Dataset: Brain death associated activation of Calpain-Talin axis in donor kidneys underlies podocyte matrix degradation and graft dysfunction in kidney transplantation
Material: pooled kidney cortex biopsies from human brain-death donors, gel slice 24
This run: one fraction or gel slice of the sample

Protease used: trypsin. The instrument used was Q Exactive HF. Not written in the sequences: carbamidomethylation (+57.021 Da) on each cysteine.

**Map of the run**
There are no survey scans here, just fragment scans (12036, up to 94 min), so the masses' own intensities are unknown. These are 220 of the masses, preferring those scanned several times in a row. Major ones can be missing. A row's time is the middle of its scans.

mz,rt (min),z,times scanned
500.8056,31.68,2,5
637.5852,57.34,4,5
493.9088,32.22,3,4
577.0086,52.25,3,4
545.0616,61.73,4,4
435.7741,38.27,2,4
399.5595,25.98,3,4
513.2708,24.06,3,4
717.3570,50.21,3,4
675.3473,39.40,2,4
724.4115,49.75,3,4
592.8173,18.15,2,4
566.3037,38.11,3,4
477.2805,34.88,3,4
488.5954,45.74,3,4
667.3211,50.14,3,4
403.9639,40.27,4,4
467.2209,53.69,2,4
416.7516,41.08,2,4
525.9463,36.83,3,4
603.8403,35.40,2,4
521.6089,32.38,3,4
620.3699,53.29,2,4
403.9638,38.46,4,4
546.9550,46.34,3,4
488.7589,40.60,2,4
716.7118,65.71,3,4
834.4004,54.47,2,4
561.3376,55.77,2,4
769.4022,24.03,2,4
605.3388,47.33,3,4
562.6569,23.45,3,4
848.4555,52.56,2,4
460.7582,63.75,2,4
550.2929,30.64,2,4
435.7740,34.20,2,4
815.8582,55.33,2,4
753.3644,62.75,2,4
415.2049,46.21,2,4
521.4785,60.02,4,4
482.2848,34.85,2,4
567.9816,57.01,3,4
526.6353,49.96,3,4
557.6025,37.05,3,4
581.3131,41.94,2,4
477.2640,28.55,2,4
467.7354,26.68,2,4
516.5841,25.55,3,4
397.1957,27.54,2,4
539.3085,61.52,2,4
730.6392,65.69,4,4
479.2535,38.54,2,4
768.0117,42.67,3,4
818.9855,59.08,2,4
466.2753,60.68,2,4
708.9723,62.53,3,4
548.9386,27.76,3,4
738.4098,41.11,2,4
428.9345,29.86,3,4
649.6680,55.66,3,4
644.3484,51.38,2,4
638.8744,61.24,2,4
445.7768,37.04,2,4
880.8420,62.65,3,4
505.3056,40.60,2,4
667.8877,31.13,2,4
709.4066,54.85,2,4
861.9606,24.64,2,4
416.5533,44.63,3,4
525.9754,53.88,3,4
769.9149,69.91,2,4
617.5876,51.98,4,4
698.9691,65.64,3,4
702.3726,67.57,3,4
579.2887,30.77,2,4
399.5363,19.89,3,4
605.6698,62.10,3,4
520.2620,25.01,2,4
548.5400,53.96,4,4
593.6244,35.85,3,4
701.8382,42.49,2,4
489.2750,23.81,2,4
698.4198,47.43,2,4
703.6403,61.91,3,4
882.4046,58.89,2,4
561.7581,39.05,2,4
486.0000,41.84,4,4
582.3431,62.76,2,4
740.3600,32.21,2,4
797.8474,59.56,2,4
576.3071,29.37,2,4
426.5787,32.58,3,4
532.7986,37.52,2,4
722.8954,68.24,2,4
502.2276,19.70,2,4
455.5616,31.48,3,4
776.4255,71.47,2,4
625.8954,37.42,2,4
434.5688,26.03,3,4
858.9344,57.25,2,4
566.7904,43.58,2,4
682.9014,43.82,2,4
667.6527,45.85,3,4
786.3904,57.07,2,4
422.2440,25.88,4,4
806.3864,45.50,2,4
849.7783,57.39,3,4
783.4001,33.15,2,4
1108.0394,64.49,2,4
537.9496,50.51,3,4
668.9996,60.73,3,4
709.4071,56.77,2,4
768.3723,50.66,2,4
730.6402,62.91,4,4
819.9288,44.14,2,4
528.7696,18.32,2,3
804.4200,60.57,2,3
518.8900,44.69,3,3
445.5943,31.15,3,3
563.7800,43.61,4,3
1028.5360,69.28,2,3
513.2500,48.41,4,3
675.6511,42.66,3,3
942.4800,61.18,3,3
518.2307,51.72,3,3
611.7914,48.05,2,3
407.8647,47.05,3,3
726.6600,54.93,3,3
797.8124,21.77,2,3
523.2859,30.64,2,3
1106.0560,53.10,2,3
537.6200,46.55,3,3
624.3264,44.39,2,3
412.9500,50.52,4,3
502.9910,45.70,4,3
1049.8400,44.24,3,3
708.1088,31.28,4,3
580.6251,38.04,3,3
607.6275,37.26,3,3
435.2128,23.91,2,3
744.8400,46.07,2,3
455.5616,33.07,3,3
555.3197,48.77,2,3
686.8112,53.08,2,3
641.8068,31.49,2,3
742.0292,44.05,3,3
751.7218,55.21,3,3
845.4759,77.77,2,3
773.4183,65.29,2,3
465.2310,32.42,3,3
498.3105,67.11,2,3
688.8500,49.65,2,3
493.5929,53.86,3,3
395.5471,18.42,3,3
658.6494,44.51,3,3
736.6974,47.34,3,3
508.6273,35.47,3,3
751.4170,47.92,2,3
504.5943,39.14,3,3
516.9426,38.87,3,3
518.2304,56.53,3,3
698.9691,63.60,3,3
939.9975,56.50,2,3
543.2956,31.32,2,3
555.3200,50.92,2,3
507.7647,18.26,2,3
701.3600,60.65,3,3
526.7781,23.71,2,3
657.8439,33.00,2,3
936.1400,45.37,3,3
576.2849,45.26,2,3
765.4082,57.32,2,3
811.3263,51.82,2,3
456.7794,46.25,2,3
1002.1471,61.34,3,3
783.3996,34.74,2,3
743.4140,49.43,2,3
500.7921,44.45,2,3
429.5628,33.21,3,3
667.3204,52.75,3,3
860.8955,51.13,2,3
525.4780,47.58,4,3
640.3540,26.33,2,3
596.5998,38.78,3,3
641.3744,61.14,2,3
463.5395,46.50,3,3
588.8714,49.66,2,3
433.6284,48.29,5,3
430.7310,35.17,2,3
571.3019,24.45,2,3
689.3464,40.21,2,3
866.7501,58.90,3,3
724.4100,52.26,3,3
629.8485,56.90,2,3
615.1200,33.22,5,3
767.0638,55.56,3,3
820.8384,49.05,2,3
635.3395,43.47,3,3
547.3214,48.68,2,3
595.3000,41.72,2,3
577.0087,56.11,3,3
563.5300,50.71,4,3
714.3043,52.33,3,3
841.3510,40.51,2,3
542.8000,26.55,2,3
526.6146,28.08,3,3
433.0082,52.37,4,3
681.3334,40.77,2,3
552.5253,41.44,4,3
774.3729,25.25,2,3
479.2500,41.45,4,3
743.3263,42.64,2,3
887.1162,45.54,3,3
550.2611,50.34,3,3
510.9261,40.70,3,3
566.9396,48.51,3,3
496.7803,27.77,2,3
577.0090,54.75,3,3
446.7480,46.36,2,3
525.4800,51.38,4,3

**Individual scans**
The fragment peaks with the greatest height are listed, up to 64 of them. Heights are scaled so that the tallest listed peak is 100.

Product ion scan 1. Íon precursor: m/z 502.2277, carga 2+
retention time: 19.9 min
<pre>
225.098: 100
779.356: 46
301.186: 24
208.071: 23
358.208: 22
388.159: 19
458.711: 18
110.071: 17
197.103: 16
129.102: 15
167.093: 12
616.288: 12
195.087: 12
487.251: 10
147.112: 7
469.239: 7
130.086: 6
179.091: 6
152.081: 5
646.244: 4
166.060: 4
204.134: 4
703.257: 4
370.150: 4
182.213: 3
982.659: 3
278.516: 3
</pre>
Putative peptide: SHYEEGPGK - firm
Source protein: Cytochrome c oxidase subunit 7C, mitochondrial (COX7C, P15954)
Annotated peaks:
<pre>
225.098: 100 (b2)
779.356: 46 (y7)
301.186: 24 (y3)
208.071: 23 (n/a)
358.208: 22 (y4)
388.159: 19 (b3)
458.711: 18 (y8++)
110.071: 17 (imm H)
197.103: 16 (a2)
129.102: 15 (y1-H2O)
167.093: 12 (n/a)
616.288: 12 (y6)
195.087: 12 (n/a)
487.251: 10 (y5)
147.112: 7 (y1)
469.239: 7 (y5-H2O)
130.086: 6 (y1-NH3)
179.091: 6 (n/a)
152.081: 5 (n/a)
646.244: 4 (b5)
166.060: 4 (n/a)
204.134: 4 (y2)
703.257: 4 (b6)
370.150: 4 (b3-H2O)
182.213: 3 (n/a)
982.659: 3 (n/a)
278.516: 3 (n/a)
</pre>

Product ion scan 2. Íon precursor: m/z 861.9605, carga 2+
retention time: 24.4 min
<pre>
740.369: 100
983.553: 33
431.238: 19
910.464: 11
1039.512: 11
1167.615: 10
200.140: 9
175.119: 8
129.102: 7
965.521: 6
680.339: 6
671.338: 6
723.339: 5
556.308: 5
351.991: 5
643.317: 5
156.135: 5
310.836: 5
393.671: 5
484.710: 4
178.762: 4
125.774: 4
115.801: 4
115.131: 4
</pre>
Putative peptide: AKIQDKEGIPPDQQR - firm
Source protein: Ubiquitin-ribosomal protein eS31 fusion protein (RPS27A, P62979) (or a close relative)
Annotated peaks:
<pre>
740.369: 100 (y6)
983.553: 33 (b9)
431.238: 19 (y3)
910.464: 11 (y8)
1039.512: 11 (y9)
1167.615: 10 (y10)
200.140: 9 (b2)
175.119: 8 (y1)
129.102: 7 (n/a)
965.521: 6 (n/a)
680.339: 6 (n/a)
671.338: 6 (n/a)
723.339: 5 (y6-NH3)
556.308: 5 (b5)
351.991: 5 (n/a)
643.317: 5 (y5)
156.135: 5 (n/a)
310.836: 5 (n/a)
393.671: 5 (n/a)
484.710: 4 (n/a)
178.762: 4 (n/a)
125.774: 4 (n/a)
115.801: 4 (n/a)
115.131: 4 (n/a)
</pre>

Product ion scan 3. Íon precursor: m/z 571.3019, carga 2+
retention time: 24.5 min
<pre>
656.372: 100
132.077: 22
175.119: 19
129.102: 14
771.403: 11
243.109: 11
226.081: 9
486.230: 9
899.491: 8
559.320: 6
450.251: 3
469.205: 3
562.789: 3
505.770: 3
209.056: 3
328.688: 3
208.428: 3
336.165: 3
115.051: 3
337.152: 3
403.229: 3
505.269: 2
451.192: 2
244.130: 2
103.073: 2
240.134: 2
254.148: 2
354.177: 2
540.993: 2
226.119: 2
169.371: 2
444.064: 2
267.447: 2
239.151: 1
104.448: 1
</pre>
Putative peptide: NQKDPGVLDR - firm
Source protein: Protein S100-A11 (S100A11, P31949)
Annotated peaks:
<pre>
656.372: 100 (y6)
132.077: 22 (n/a)
175.119: 19 (y1)
129.102: 14 (n/a)
771.403: 11 (y7)
243.109: 11 (b2)
226.081: 9 (b2-NH3)
486.230: 9 (b4)
899.491: 8 (y8)
559.320: 6 (y5)
450.251: 3 (y8++)
469.205: 3 (b4-NH3)
562.789: 3 (precursor-NH3++)
505.770: 3 (y9-NH3++)
209.056: 3 (n/a)
328.688: 3 (y6++)
208.428: 3 (n/a)
336.165: 3 (n/a)
115.051: 3 (n/a)
337.152: 3 (n/a)
403.229: 3 (y3)
505.269: 2 (y9-H2O++)
451.192: 2 (n/a)
244.130: 2 (internal KD)
103.073: 2 (n/a)
240.134: 2 (n/a)
254.148: 2 (internal PGV)
354.177: 2 (b3-NH3)
540.993: 2 (n/a)
226.119: 2 (n/a)
169.371: 2 (n/a)
444.064: 2 (n/a)
267.447: 2 (n/a)
239.151: 1 (n/a)
104.448: 1 (n/a)
</pre>

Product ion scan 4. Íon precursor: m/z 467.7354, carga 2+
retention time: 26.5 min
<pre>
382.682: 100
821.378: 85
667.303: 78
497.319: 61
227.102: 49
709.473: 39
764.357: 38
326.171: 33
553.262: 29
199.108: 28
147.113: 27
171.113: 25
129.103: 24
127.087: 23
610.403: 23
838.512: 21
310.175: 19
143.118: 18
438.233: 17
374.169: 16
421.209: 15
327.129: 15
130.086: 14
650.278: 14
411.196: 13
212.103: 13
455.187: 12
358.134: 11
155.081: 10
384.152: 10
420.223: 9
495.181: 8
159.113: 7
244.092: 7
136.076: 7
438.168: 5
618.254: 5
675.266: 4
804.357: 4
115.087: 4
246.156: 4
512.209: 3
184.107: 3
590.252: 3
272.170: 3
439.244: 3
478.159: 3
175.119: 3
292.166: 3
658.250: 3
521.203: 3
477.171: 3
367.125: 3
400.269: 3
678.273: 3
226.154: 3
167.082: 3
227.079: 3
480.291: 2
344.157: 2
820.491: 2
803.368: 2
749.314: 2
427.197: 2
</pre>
Putative peptide: LGPNDQYK - firm
Source protein: Cytochrome c oxidase subunit NDUFA4 (NDUFA4, O00483)
Annotated peaks:
<pre>
382.682: 100 (y6++)
821.378: 85 (y7)
667.303: 78 (y5)
497.319: 61 (n/a)
227.102: 49 (n/a)
709.473: 39 (n/a)
764.357: 38 (y6)
326.171: 33 (n/a)
553.262: 29 (y4)
199.108: 28 (n/a)
147.113: 27 (y1)
171.113: 25 (b2)
129.103: 24 (y1-H2O)
127.087: 23 (internal GP-CO)
610.403: 23 (n/a)
838.512: 21 (n/a)
310.175: 19 (y2)
143.118: 18 (a2)
438.233: 17 (y3)
374.169: 16 (y6-NH3++)
421.209: 15 (y3-NH3)
327.129: 15 (internal PND)
130.086: 14 (y1-NH3)
650.278: 14 (y5-NH3)
411.196: 13 (y7++)
212.103: 13 (internal PN)
455.187: 12 (internal PNDQ)
358.134: 11 (internal NDQ)
155.081: 10 (internal GP)
384.152: 10 (internal GPND)
420.223: 9 (y3-H2O)
495.181: 8 (n/a)
159.113: 7 (n/a)
244.092: 7 (internal DQ)
136.076: 7 (imm Y)
438.168: 5 (n/a)
618.254: 5 (internal PNDQY)
675.266: 4 (n/a)
804.357: 4 (y7-NH3)
115.087: 4 (n/a)
246.156: 4 (n/a)
512.209: 3 (n/a)
184.107: 3 (internal PN-CO)
590.252: 3 (n/a)
272.170: 3 (n/a)
439.244: 3 (n/a)
478.159: 3 (n/a)
175.119: 3 (n/a)
292.166: 3 (y2-H2O)
658.250: 3 (n/a)
521.203: 3 (internal NDQY)
477.171: 3 (n/a)
367.125: 3 (n/a)
400.269: 3 (n/a)
678.273: 3 (n/a)
226.154: 3 (n/a)
167.082: 3 (n/a)
227.079: 3 (n/a)
480.291: 2 (n/a)
344.157: 2 (n/a)
820.491: 2 (n/a)
803.368: 2 (y7-H2O)
749.314: 2 (n/a)
427.197: 2 (n/a)
</pre>

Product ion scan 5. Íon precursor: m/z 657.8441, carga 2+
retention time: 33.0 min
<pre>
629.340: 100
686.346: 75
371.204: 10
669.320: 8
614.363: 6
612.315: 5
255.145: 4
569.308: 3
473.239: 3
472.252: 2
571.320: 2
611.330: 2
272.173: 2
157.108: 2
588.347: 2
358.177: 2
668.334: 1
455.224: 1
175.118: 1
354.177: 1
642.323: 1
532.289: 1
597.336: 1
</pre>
Putative peptide: RVDTVDPPYPR - firm
Source protein: Vitronectin (VTN, P04004)
Annotated peaks:
<pre>
629.340: 100 (y5)
686.346: 75 (b6)
371.204: 10 (b3)
669.320: 8 (b6-NH3)
614.363: 6 (n/a)
612.315: 5 (y5-NH3)
255.145: 4 (y2-NH3)
569.308: 3 (n/a)
473.239: 3 (n/a)
472.252: 2 (b4)
571.320: 2 (b5)
611.330: 2 (n/a)
272.173: 2 (y2)
157.108: 2 (y1-H2O)
588.347: 2 (n/a)
358.177: 2 (internal PPY)
668.334: 1 (b6-H2O)
455.224: 1 (b4-NH3)
175.118: 1 (y1)
354.177: 1 (b3-NH3)
642.323: 1 (n/a)
532.289: 1 (y4)
597.336: 1 (n/a)
</pre>

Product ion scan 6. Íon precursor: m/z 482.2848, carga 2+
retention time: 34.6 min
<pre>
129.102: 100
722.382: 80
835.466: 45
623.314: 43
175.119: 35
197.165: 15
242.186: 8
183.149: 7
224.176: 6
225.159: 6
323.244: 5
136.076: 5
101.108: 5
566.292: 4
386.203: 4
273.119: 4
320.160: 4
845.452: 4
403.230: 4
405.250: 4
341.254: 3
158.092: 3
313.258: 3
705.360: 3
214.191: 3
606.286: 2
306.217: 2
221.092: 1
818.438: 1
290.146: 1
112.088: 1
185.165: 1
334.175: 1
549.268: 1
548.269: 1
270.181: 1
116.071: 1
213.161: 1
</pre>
Putative peptide: KLVGYLDR - firm
Source protein: Prosaposin (PSAP, P07602)
Annotated peaks:
<pre>
129.102: 100 (n/a)
722.382: 80 (y6)
835.466: 45 (y7)
623.314: 43 (y5)
175.119: 35 (y1)
197.165: 15 (n/a)
242.186: 8 (b2)
183.149: 7 (n/a)
224.176: 6 (b2-H2O)
225.159: 6 (b2-NH3)
323.244: 5 (b3-H2O)
136.076: 5 (imm Y)
101.108: 5 (a1)
566.292: 4 (y4)
386.203: 4 (y3-NH3)
273.119: 4 (y2-NH3)
320.160: 4 (internal VGY)
845.452: 4 (n/a)
403.230: 4 (y3)
405.250: 4 (n/a)
341.254: 3 (b3)
158.092: 3 (y1-NH3)
313.258: 3 (a3)
705.360: 3 (y6-NH3)
214.191: 3 (a2)
606.286: 2 (y5-NH3)
306.217: 2 (n/a)
221.092: 1 (internal GY)
818.438: 1 (y7-NH3)
290.146: 1 (y2)
112.088: 1 (imm R-NH3)
185.165: 1 (internal LV-CO)
334.175: 1 (internal GYL)
549.268: 1 (y4-NH3)
548.269: 1 (n/a)
270.181: 1 (internal LVG)
116.071: 1 (n/a)
213.161: 1 (internal LV)
</pre>

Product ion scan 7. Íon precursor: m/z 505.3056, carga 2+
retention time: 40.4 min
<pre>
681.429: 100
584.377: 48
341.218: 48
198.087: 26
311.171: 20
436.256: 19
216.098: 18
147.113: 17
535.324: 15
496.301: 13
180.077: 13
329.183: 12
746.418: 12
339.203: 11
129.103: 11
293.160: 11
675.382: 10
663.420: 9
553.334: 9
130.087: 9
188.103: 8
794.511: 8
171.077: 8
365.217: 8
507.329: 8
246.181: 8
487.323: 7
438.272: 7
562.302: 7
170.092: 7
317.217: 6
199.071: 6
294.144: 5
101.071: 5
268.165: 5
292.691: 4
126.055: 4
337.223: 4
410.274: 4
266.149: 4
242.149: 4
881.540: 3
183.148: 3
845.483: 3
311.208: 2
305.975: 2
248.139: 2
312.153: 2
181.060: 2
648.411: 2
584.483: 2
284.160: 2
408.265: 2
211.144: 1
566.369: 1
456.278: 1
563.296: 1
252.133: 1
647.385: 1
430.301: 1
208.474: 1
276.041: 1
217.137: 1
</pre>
Putative peptide: QSLPPGLAVK - firm
Source protein: Large ribosomal subunit protein eL38 (RPL38, P63173)
Annotated peaks:
<pre>
681.429: 100 (y7)
584.377: 48 (y6)
341.218: 48 (y7++)
198.087: 26 (b2-H2O)
311.171: 20 (b3-H2O)
436.256: 19 (internal PPGLA)
216.098: 18 (b2)
147.113: 17 (y1)
535.324: 15 (internal PPGLAV)
496.301: 13 (precursor-H2O++)
180.077: 13 (n/a)
329.183: 12 (b3)
746.418: 12 (b8-H2O)
339.203: 11 (internal PGLA)
129.103: 11 (y1-H2O)
293.160: 11 (n/a)
675.382: 10 (b7-H2O)
663.420: 9 (n/a)
553.334: 9 (n/a)
130.087: 9 (y1-NH3)
188.103: 8 (a2)
794.511: 8 (y8)
171.077: 8 (n/a)
365.217: 8 (internal LPPG)
507.329: 8 (n/a)
246.181: 8 (y2)
487.323: 7 (y5)
438.272: 7 (internal PGLAV)
562.302: 7 (b6-H2O)
170.092: 7 (n/a)
317.217: 6 (y3)
199.071: 6 (b2-NH3)
294.144: 5 (n/a)
101.071: 5 (a1)
268.165: 5 (internal PGL)
292.691: 4 (y6++)
126.055: 4 (n/a)
337.223: 4 (n/a)
410.274: 4 (n/a)
266.149: 4 (n/a)
242.149: 4 (internal GLA)
881.540: 3 (y9)
183.148: 3 (internal LP-CO)
845.483: 3 (b9-H2O)
311.208: 2 (n/a)
305.975: 2 (n/a)
248.139: 2 (n/a)
312.153: 2 (b3-NH3)
181.060: 2 (n/a)
648.411: 2 (n/a)
584.483: 2 (n/a)
284.160: 2 (n/a)
408.265: 2 (n/a)
211.144: 1 (internal LP)
566.369: 1 (n/a)
456.278: 1 (n/a)
563.296: 1 (n/a)
252.133: 1 (internal PPG)
647.385: 1 (n/a)
430.301: 1 (y4)
208.474: 1 (n/a)
276.041: 1 (n/a)
217.137: 1 (n/a)
</pre>

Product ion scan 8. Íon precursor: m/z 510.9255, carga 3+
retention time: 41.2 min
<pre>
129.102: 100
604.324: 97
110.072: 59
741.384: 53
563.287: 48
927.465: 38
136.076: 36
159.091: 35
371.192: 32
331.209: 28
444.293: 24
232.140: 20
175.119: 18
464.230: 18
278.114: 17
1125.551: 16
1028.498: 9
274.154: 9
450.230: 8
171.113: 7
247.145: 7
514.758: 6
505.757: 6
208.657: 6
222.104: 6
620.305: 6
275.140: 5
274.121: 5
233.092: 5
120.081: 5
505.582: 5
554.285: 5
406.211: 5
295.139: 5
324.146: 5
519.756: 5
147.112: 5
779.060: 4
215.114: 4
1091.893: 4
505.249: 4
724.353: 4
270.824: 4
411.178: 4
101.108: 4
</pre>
Putative peptide: KYNPTWHCIVGR - firm
Source protein: Dynein light chain 1, cytoplasmic (DYNLL1, P63167) (or a close relative)
Annotated peaks:
<pre>
129.102: 100 (n/a)
604.324: 97 (y5)
110.072: 59 (imm H)
741.384: 53 (y6)
563.287: 48 (y9++)
927.465: 38 (n/a)
136.076: 36 (imm Y)
159.091: 35 (imm W)
371.192: 32 (y6++)
331.209: 28 (y3)
444.293: 24 (y4)
232.140: 20 (y2)
175.119: 18 (y1)
464.230: 18 (b7++)
278.114: 17 (internal YN)
1125.551: 16 (y9)
1028.498: 9 (y8)
274.154: 9 (b2-H2O)
450.230: 8 (n/a)
171.113: 7 (n/a)
247.145: 7 (n/a)
514.758: 6 (y8++)
505.757: 6 (y8-H2O++)
208.657: 6 (n/a)
222.104: 6 (n/a)
620.305: 6 (y10++)
275.140: 5 (b2-NH3)
274.121: 5 (internal CI)
233.092: 5 (n/a)
120.081: 5 (n/a)
505.582: 5 (precursor-NH3+++ isotope)
554.285: 5 (y9-H2O++)
406.211: 5 (b3)
295.139: 5 (n/a)
324.146: 5 (internal WH)
519.756: 5 (n/a)
147.112: 5 (n/a)
779.060: 4 (n/a)
215.114: 4 (y2-NH3)
1091.893: 4 (n/a)
505.249: 4 (precursor-NH3+++)
724.353: 4 (y6-NH3)
270.824: 4 (n/a)
411.178: 4 (internal HCI)
101.108: 4 (a1)
</pre>

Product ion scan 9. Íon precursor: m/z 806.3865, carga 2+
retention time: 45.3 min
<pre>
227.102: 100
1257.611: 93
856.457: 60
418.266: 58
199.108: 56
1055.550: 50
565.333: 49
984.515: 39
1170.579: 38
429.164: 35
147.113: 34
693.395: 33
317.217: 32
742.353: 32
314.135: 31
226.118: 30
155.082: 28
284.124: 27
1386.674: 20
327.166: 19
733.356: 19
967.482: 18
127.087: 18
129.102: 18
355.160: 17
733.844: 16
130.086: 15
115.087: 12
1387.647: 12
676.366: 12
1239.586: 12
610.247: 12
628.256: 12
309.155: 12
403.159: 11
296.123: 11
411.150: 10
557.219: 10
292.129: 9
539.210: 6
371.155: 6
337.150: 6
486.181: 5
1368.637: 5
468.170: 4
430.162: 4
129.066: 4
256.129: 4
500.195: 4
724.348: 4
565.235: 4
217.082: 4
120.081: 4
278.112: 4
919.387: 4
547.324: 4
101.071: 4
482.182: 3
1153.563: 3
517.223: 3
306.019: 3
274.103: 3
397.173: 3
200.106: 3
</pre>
Putative peptide: AGPESDAQYQFTGIK - firm
Source protein: ATP synthase F(0) complex subunit k, mitochondrial (ATP5MK, Q96IX5)
Annotated peaks:
<pre>
227.102: 100 (internal PE)
1257.611: 93 (y11)
856.457: 60 (y7)
418.266: 58 (y4)
199.108: 56 (internal PE-CO)
1055.550: 50 (y9)
565.333: 49 (y5)
984.515: 39 (y8)
1170.579: 38 (y10)
429.164: 35 (internal PESD)
147.113: 34 (y1)
693.395: 33 (y6)
317.217: 32 (y3)
742.353: 32 (y13++)
314.135: 31 (internal PES)
226.118: 30 (b3)
155.082: 28 (internal GP)
284.124: 27 (internal GPE)
1386.674: 20 (n/a)
327.166: 19 (a4)
733.356: 19 (y13-H2O++)
967.482: 18 (y8-NH3)
127.087: 18 (internal GP-CO)
129.102: 18 (y1-H2O)
355.160: 17 (b4)
733.844: 16 (y13-NH3++)
130.086: 15 (y1-NH3)
115.087: 12 (n/a)
1387.647: 12 (n/a)
676.366: 12 (y6-NH3)
1239.586: 12 (y11-H2O)
610.247: 12 (b7-H2O)
628.256: 12 (b7)
309.155: 12 (n/a)
403.159: 11 (n/a)
296.123: 11 (internal PES-H2O)
411.150: 10 (n/a)
557.219: 10 (b6)
292.129: 9 (internal QY)
539.210: 6 (b6-H2O)
371.155: 6 (internal GPES)
337.150: 6 (b4-H2O)
486.181: 5 (n/a)
1368.637: 5 (y12-H2O)
468.170: 4 (n/a)
430.162: 4 (n/a)
129.066: 4 (b2)
256.129: 4 (n/a)
500.195: 4 (internal PESDA)
724.348: 4 (n/a)
565.235: 4 (n/a)
217.082: 4 (internal ES)
120.081: 4 (imm F)
278.112: 4 (n/a)
919.387: 4 (b9)
547.324: 4 (y5-H2O)
101.071: 4 (a2)
482.182: 3 (n/a)
1153.563: 3 (y10-NH3)
517.223: 3 (n/a)
306.019: 3 (n/a)
274.103: 3 (internal SDA)
397.173: 3 (n/a)
200.106: 3 (n/a)
</pre>

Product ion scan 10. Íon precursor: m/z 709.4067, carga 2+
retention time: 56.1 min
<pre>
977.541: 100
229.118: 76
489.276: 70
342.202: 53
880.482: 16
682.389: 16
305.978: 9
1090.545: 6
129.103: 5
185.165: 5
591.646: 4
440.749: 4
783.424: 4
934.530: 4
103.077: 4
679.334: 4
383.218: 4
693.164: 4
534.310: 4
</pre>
Putative peptide: VELVPPTPAEIPR - firm
Source protein: ATP synthase F(0) complex subunit g, mitochondrial (ATP5MG, O75964) (or a close relative)
Annotated peaks:
<pre>
977.541: 100 (y9)
229.118: 76 (b2)
489.276: 70 (y9++)
342.202: 53 (b3)
880.482: 16 (y8)
682.389: 16 (y6)
305.978: 9 (n/a)
1090.545: 6 (n/a)
129.103: 5 (n/a)
185.165: 5 (n/a)
591.646: 4 (n/a)
440.749: 4 (y8++)
783.424: 4 (n/a)
934.530: 4 (n/a)
103.077: 4 (n/a)
679.334: 4 (n/a)
383.218: 4 (y7-H2O++)
693.164: 4 (n/a)
534.310: 4 (n/a)
</pre>

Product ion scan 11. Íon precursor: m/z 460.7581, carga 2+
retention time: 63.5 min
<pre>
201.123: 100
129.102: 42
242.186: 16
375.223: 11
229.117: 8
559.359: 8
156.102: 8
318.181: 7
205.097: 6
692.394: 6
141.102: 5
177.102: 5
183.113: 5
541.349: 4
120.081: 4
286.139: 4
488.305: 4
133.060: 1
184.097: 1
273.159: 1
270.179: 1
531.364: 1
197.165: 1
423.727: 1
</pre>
Putative peptide: DIGFIKLD - firm
Source protein: Small ribosomal subunit protein uS14 (RPS29, P62273)
Annotated peaks:
<pre>
201.123: 100 (a2)
129.102: 42 (n/a)
242.186: 16 (internal IK)
375.223: 11 (y3)
229.117: 8 (b2)
559.359: 8 (n/a)
156.102: 8 (n/a)
318.181: 7 (internal IGF)
205.097: 6 (internal GF)
692.394: 6 (y6)
141.102: 5 (n/a)
177.102: 5 (internal GF-CO)
183.113: 5 (n/a)
541.349: 4 (n/a)
120.081: 4 (imm F)
286.139: 4 (b3)
488.305: 4 (y4)
133.060: 1 (n/a)
184.097: 1 (n/a)
273.159: 1 (n/a)
270.179: 1 (n/a)
531.364: 1 (n/a)
197.165: 1 (n/a)
423.727: 1 (n/a)
</pre>

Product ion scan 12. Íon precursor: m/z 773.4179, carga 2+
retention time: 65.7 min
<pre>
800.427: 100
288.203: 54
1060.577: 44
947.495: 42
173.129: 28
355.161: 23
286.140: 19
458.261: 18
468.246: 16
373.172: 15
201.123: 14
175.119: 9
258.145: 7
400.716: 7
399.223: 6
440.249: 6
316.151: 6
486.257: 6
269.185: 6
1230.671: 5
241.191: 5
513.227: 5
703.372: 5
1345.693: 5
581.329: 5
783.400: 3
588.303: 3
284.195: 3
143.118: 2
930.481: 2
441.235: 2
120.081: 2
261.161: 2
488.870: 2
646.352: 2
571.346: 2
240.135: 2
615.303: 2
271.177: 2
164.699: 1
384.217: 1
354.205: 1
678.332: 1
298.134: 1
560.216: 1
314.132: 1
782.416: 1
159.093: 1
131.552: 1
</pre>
Putative peptide: SIN[+0.9840]GILFPGGSVDLR - firm
Source protein: Gamma-glutamyl hydrolase (GGH, Q92820)
Annotated peaks:
<pre>
800.427: 100 (y8)
288.203: 54 (y2)
1060.577: 44 (y10)
947.495: 42 (y9)
173.129: 28 (a2)
355.161: 23 (b4-H2O)
286.140: 19 (internal IN[+0.9840]G)
458.261: 18 (a5)
468.246: 16 (b5-H2O)
373.172: 15 (b4)
201.123: 14 (b2)
175.119: 9 (y1)
258.145: 7 (n/a)
400.716: 7 (y8++)
399.223: 6 (internal IN[+0.9840]GI)
440.249: 6 (n/a)
316.151: 6 (b3)
486.257: 6 (b5)
269.185: 6 (n/a)
1230.671: 5 (n/a)
241.191: 5 (n/a)
513.227: 5 (internal PGGSVD)
703.372: 5 (y7)
1345.693: 5 (n/a)
581.329: 5 (b6-H2O)
783.400: 3 (y8-NH3)
588.303: 3 (n/a)
284.195: 3 (internal GIL)
143.118: 2 (n/a)
930.481: 2 (n/a)
441.235: 2 (n/a)
120.081: 2 (imm F)
261.161: 2 (internal LF)
488.870: 2 (n/a)
646.352: 2 (y6)
571.346: 2 (n/a)
240.135: 2 (n/a)
615.303: 2 (n/a)
271.177: 2 (y2-NH3)
164.699: 1 (n/a)
384.217: 1 (n/a)
354.205: 1 (n/a)
678.332: 1 (n/a)
298.134: 1 (n/a)
560.216: 1 (n/a)
314.132: 1 (n/a)
782.416: 1 (y8-H2O)
159.093: 1 (n/a)
131.552: 1 (n/a)
</pre>

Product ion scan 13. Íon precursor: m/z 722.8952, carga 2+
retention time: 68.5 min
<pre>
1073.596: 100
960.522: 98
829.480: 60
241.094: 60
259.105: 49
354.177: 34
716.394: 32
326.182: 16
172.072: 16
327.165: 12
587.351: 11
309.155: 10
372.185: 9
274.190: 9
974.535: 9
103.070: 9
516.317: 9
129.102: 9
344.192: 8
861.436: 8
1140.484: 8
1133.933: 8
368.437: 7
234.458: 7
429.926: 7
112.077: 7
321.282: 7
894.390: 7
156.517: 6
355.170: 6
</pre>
Putative peptide: GNSIIMLEALERV - firm
Source protein: Putative small nuclear ribonucleoprotein G-like protein 15 (SNRPGP15, A8MWD9) (or a close relative)
Annotated peaks:
<pre>
1073.596: 100 (y9)
960.522: 98 (y8)
829.480: 60 (y7)
241.094: 60 (b3-H2O)
259.105: 49 (b3)
354.177: 34 (b4-H2O)
716.394: 32 (y6)
326.182: 16 (n/a)
172.072: 16 (b2)
327.165: 12 (n/a)
587.351: 11 (y5)
309.155: 10 (n/a)
372.185: 9 (b4)
274.190: 9 (y2)
974.535: 9 (n/a)
103.070: 9 (n/a)
516.317: 9 (y4)
129.102: 9 (n/a)
344.192: 8 (a4)
861.436: 8 (n/a)
1140.484: 8 (n/a)
1133.933: 8 (n/a)
368.437: 7 (n/a)
234.458: 7 (n/a)
429.926: 7 (n/a)
112.077: 7 (n/a)
321.282: 7 (n/a)
894.390: 7 (n/a)
156.517: 6 (n/a)
355.170: 6 (n/a)
</pre>

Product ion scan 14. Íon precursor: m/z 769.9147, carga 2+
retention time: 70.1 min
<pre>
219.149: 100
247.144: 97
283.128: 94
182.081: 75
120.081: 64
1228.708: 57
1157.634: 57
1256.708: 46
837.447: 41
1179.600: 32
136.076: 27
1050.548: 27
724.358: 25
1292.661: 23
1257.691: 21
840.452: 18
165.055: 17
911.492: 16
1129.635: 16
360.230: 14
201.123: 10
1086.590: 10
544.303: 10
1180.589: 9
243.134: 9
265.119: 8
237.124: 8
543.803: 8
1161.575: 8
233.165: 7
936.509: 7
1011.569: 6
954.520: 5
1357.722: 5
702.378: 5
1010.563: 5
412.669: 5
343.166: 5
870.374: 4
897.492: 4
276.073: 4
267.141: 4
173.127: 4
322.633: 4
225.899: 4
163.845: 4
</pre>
Putative peptide: VFLENVIRDAVTY - firm
Source protein: Histone H4 (H4C1, P62805)
Annotated peaks:
<pre>
219.149: 100 (a2)
247.144: 97 (b2)
283.128: 94 (y2)
182.081: 75 (y1)
120.081: 64 (imm F)
1228.708: 57 (a11)
1157.634: 57 (b10)
1256.708: 46 (b11)
837.447: 41 (y7)
1179.600: 32 (y10)
136.076: 27 (imm Y)
1050.548: 27 (y9)
724.358: 25 (y6)
1292.661: 23 (y11)
1257.691: 21 (n/a)
840.452: 18 (n/a)
165.055: 17 (n/a)
911.492: 16 (n/a)
1129.635: 16 (a10)
360.230: 14 (b3)
201.123: 10 (internal VT)
1086.590: 10 (b9)
544.303: 10 (b9++ isotope)
1180.589: 9 (n/a)
243.134: 9 (internal LE)
265.119: 8 (y2-H2O)
237.124: 8 (n/a)
543.803: 8 (b9++)
1161.575: 8 (y10-H2O)
233.165: 7 (n/a)
936.509: 7 (y8)
1011.569: 6 (n/a)
954.520: 5 (n/a)
1357.722: 5 (b12)
702.378: 5 (b6)
1010.563: 5 (n/a)
412.669: 5 (n/a)
343.166: 5 (n/a)
870.374: 4 (n/a)
897.492: 4 (n/a)
276.073: 4 (n/a)
267.141: 4 (n/a)
173.127: 4 (internal VT-CO)
322.633: 4 (n/a)
225.899: 4 (n/a)
163.845: 4 (n/a)
</pre>

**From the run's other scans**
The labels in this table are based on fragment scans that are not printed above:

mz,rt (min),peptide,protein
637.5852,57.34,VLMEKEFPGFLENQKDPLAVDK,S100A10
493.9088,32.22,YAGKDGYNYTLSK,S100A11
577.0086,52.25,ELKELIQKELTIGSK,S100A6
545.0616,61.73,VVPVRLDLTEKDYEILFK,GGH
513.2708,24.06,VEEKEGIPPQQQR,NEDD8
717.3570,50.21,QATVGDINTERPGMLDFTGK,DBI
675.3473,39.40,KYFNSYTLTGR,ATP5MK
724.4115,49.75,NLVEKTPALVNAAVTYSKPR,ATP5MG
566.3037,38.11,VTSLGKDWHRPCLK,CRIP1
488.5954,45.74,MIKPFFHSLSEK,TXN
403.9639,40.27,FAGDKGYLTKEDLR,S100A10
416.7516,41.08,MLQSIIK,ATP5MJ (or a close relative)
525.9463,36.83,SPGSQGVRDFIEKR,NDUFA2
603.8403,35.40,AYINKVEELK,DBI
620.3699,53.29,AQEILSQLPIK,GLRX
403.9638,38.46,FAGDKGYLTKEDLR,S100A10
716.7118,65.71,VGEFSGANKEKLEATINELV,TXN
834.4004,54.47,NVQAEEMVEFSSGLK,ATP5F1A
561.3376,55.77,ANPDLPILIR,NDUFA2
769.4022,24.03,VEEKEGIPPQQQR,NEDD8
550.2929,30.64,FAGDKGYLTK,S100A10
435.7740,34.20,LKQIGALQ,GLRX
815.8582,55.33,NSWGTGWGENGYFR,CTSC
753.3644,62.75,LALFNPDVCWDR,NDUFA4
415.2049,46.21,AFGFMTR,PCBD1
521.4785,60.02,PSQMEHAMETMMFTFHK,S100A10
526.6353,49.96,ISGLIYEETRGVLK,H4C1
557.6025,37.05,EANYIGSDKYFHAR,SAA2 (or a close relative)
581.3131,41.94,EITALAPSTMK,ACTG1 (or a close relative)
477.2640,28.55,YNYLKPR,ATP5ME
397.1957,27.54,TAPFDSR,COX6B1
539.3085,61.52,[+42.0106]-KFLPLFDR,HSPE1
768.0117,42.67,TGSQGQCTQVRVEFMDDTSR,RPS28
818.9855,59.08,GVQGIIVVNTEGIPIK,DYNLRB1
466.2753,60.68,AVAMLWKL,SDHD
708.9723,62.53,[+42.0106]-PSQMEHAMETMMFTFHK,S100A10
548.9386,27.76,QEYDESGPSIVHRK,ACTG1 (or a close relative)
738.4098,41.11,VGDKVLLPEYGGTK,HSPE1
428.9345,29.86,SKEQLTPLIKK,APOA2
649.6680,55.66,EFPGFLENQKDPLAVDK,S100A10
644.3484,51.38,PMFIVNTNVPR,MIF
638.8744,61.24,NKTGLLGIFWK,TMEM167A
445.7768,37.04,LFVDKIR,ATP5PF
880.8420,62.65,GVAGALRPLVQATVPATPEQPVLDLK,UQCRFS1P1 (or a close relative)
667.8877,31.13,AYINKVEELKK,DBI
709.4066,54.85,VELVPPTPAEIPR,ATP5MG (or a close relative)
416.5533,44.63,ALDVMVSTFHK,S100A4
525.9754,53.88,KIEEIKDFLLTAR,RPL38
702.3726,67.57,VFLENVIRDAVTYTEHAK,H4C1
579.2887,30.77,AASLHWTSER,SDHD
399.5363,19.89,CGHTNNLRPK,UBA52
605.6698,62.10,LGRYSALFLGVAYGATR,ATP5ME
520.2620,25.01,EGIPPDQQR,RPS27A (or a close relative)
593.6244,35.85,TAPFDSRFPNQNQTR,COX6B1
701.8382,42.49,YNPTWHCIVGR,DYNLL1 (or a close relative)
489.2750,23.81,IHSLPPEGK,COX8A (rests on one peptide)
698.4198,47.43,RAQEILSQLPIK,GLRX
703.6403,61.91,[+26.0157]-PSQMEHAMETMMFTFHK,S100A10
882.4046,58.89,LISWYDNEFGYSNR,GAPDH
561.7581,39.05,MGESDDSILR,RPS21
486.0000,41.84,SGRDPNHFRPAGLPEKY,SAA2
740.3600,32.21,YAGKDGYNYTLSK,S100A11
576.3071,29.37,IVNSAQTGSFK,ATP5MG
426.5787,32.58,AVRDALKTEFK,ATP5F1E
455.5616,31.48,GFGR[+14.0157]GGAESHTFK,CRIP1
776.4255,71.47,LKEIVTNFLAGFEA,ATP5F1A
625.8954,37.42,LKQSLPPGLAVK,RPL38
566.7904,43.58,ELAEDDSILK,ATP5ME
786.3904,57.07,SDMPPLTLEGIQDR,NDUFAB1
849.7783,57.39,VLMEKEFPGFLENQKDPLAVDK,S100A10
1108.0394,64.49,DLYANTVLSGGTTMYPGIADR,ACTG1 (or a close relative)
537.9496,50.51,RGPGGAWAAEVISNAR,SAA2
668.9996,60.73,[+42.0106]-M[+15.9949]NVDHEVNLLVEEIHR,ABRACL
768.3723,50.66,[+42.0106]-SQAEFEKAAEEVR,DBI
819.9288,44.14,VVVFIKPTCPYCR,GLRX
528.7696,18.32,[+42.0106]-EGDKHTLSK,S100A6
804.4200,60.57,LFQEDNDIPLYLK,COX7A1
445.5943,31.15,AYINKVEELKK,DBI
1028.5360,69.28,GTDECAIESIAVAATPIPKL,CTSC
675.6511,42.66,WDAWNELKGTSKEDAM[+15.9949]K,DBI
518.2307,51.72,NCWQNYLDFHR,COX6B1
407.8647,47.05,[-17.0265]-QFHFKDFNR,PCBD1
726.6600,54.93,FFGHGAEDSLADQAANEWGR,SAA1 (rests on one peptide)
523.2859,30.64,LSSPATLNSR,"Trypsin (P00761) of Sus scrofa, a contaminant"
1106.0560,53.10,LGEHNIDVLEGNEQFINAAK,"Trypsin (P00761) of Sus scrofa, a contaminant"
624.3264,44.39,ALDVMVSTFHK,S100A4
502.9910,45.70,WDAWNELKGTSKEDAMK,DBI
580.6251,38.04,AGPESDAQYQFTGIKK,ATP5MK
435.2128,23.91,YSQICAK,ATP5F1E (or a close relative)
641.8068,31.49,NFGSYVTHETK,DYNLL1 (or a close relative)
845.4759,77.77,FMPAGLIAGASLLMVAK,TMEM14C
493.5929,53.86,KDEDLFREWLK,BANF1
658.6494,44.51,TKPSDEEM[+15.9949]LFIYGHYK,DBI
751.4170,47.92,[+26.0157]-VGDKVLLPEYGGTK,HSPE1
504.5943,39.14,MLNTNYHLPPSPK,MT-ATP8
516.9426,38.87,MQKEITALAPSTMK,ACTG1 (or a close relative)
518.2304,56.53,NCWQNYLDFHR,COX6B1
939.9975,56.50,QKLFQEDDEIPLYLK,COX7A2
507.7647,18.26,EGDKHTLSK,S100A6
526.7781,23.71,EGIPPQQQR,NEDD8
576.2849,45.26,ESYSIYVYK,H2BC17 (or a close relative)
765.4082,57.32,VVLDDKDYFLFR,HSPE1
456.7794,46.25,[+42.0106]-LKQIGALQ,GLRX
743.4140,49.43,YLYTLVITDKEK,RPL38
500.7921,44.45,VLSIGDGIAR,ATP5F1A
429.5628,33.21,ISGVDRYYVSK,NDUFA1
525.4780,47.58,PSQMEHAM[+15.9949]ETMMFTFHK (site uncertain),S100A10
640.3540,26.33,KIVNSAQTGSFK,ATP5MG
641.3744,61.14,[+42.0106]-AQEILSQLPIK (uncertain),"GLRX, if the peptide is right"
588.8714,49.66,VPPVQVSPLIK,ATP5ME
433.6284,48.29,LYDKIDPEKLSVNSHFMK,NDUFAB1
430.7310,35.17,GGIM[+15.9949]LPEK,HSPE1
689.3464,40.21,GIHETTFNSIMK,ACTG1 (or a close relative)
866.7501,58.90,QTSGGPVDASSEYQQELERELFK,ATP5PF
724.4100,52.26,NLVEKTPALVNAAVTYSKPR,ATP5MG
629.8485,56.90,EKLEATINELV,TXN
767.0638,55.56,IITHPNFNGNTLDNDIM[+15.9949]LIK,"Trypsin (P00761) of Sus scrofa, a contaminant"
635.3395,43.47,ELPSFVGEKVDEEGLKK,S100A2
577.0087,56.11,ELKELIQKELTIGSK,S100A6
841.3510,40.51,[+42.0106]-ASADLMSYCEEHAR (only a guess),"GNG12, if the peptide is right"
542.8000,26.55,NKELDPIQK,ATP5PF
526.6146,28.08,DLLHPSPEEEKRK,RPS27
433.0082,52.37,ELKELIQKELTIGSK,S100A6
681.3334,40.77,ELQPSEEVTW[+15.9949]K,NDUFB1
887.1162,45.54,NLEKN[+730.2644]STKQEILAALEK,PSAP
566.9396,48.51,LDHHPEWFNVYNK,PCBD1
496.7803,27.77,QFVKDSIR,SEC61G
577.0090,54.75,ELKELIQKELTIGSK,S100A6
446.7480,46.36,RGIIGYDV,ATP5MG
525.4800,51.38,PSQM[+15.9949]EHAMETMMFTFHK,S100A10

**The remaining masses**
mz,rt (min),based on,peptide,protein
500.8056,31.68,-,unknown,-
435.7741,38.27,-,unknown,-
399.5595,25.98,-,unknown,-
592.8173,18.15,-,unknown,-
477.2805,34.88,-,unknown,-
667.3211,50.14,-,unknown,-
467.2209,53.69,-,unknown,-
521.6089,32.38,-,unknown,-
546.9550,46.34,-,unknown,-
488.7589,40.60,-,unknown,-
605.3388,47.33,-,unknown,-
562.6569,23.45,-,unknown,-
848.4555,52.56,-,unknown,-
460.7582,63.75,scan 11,DIGFIKLD,RPS29
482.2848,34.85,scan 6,KLVGYLDR,PSAP
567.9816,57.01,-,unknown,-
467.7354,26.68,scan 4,LGPNDQYK,NDUFA4
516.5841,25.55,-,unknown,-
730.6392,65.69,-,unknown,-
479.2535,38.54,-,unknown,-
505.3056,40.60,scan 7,QSLPPGLAVK,RPL38
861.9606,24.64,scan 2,AKIQDKEGIPPDQQR,RPS27A (or a close relative)
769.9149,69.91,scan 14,VFLENVIRDAVTY,H4C1
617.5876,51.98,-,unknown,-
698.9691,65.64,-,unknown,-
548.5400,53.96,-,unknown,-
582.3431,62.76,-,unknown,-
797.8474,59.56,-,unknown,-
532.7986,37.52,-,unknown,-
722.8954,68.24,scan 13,GNSIIMLEALERV,SNRPGP15 (or a close relative)
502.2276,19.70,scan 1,SHYEEGPGK,COX7C
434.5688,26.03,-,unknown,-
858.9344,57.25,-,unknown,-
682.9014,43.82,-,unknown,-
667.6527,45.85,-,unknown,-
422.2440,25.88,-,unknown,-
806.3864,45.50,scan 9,AGPESDAQYQFTGIK,ATP5MK
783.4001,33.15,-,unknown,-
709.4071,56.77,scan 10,VELVPPTPAEIPR,ATP5MG (or a close relative)
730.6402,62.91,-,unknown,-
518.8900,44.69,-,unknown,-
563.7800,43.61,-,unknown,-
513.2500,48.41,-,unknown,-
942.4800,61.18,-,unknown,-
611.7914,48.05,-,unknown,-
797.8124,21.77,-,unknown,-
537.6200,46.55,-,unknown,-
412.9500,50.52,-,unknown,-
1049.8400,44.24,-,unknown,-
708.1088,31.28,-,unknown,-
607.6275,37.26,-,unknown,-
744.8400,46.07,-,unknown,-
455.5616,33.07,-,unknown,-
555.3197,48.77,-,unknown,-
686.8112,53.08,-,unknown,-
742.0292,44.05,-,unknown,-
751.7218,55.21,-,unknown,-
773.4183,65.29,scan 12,SIN[+0.9840]GILFPGGSVDLR,GGH
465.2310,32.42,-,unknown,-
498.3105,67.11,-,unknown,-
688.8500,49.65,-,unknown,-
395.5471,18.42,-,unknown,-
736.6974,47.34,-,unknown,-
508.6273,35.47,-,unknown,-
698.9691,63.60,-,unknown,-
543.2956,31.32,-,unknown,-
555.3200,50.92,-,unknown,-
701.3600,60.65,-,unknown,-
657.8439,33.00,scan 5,RVDTVDPPYPR,VTN
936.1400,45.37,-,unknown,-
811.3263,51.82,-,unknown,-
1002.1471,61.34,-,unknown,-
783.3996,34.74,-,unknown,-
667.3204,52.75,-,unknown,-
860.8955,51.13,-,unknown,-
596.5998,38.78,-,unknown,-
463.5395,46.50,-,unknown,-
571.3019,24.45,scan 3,NQKDPGVLDR,S100A11
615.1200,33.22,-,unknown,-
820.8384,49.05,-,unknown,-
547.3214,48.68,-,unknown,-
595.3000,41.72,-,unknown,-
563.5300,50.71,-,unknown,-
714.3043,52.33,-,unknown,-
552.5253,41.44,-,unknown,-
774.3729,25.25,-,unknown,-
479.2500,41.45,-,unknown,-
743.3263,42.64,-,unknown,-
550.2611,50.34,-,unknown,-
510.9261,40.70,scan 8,KYNPTWHCIVGR,DYNLL1 (or a close relative)

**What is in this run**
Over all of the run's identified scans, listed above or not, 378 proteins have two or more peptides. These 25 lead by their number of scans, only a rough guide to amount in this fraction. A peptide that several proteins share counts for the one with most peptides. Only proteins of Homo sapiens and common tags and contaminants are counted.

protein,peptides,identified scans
"10 kDa heat shock protein, mitochondrial (HSPE1, P61604)",25,125
"Ubiquitin-ribosomal protein eS31 fusion protein (RPS27A, P62979) (or a close relative)",12,96
"Acyl-CoA-binding protein (DBI, P07108)",15,91
"ATP synthase F(0) complex subunit e, mitochondrial (ATP5ME, P56385)",13,74
"Protein S100-A10 (S100A10, P60903)",11,74
"Actin, cytoplasmic 2 (ACTG1, P63261)",24,68
"Protein S100-A6 (S100A6, P06703)",12,66
"ATP synthase F(0) complex subunit g, mitochondrial (ATP5MG, O75964)",10,62
"Dynein light chain 1, cytoplasmic (DYNLL1, P63167)",10,51
"Pterin-4-alpha-carbinolamine dehydratase (PCBD1, P61457)",10,47
"Glutaredoxin-1 (GLRX, P35754)",8,43
"Cytochrome c oxidase subunit 6B1 (COX6B1, P14854)",12,39
"Histone H4 (H4C1, P62805)",15,37
"Large ribosomal subunit protein eL38 (RPL38, P63173)",6,37
"GTP cyclohydrolase 1 feedback regulatory protein (GCHFR, P30047)",7,35
"Trypsin (P00761, Sus scrofa), a common contaminant",6,34
"Histone H2B type 1-D (H2BC5, P58876) (or a close relative)",12,32
"ATP synthase F(1) complex subunit alpha, mitochondrial (ATP5F1A, P25705)",18,31
"Acyl carrier protein, mitochondrial (NDUFAB1, O14561)",10,29
"Protein S100-A4 (S100A4, P26447)",9,29
"Protein S100-A11 (S100A11, P31949)",7,28
"Prosaposin (PSAP, P07602)",18,27
"Small ribosomal subunit protein eS28 (RPS28, P62857)",11,27
"Cytochrome c oxidase subunit 7A2, mitochondrial (COX7A2, P14406)",6,27
"ATP synthase F(0) complex subunit k, mitochondrial (ATP5MK, Q96IX5)",6,26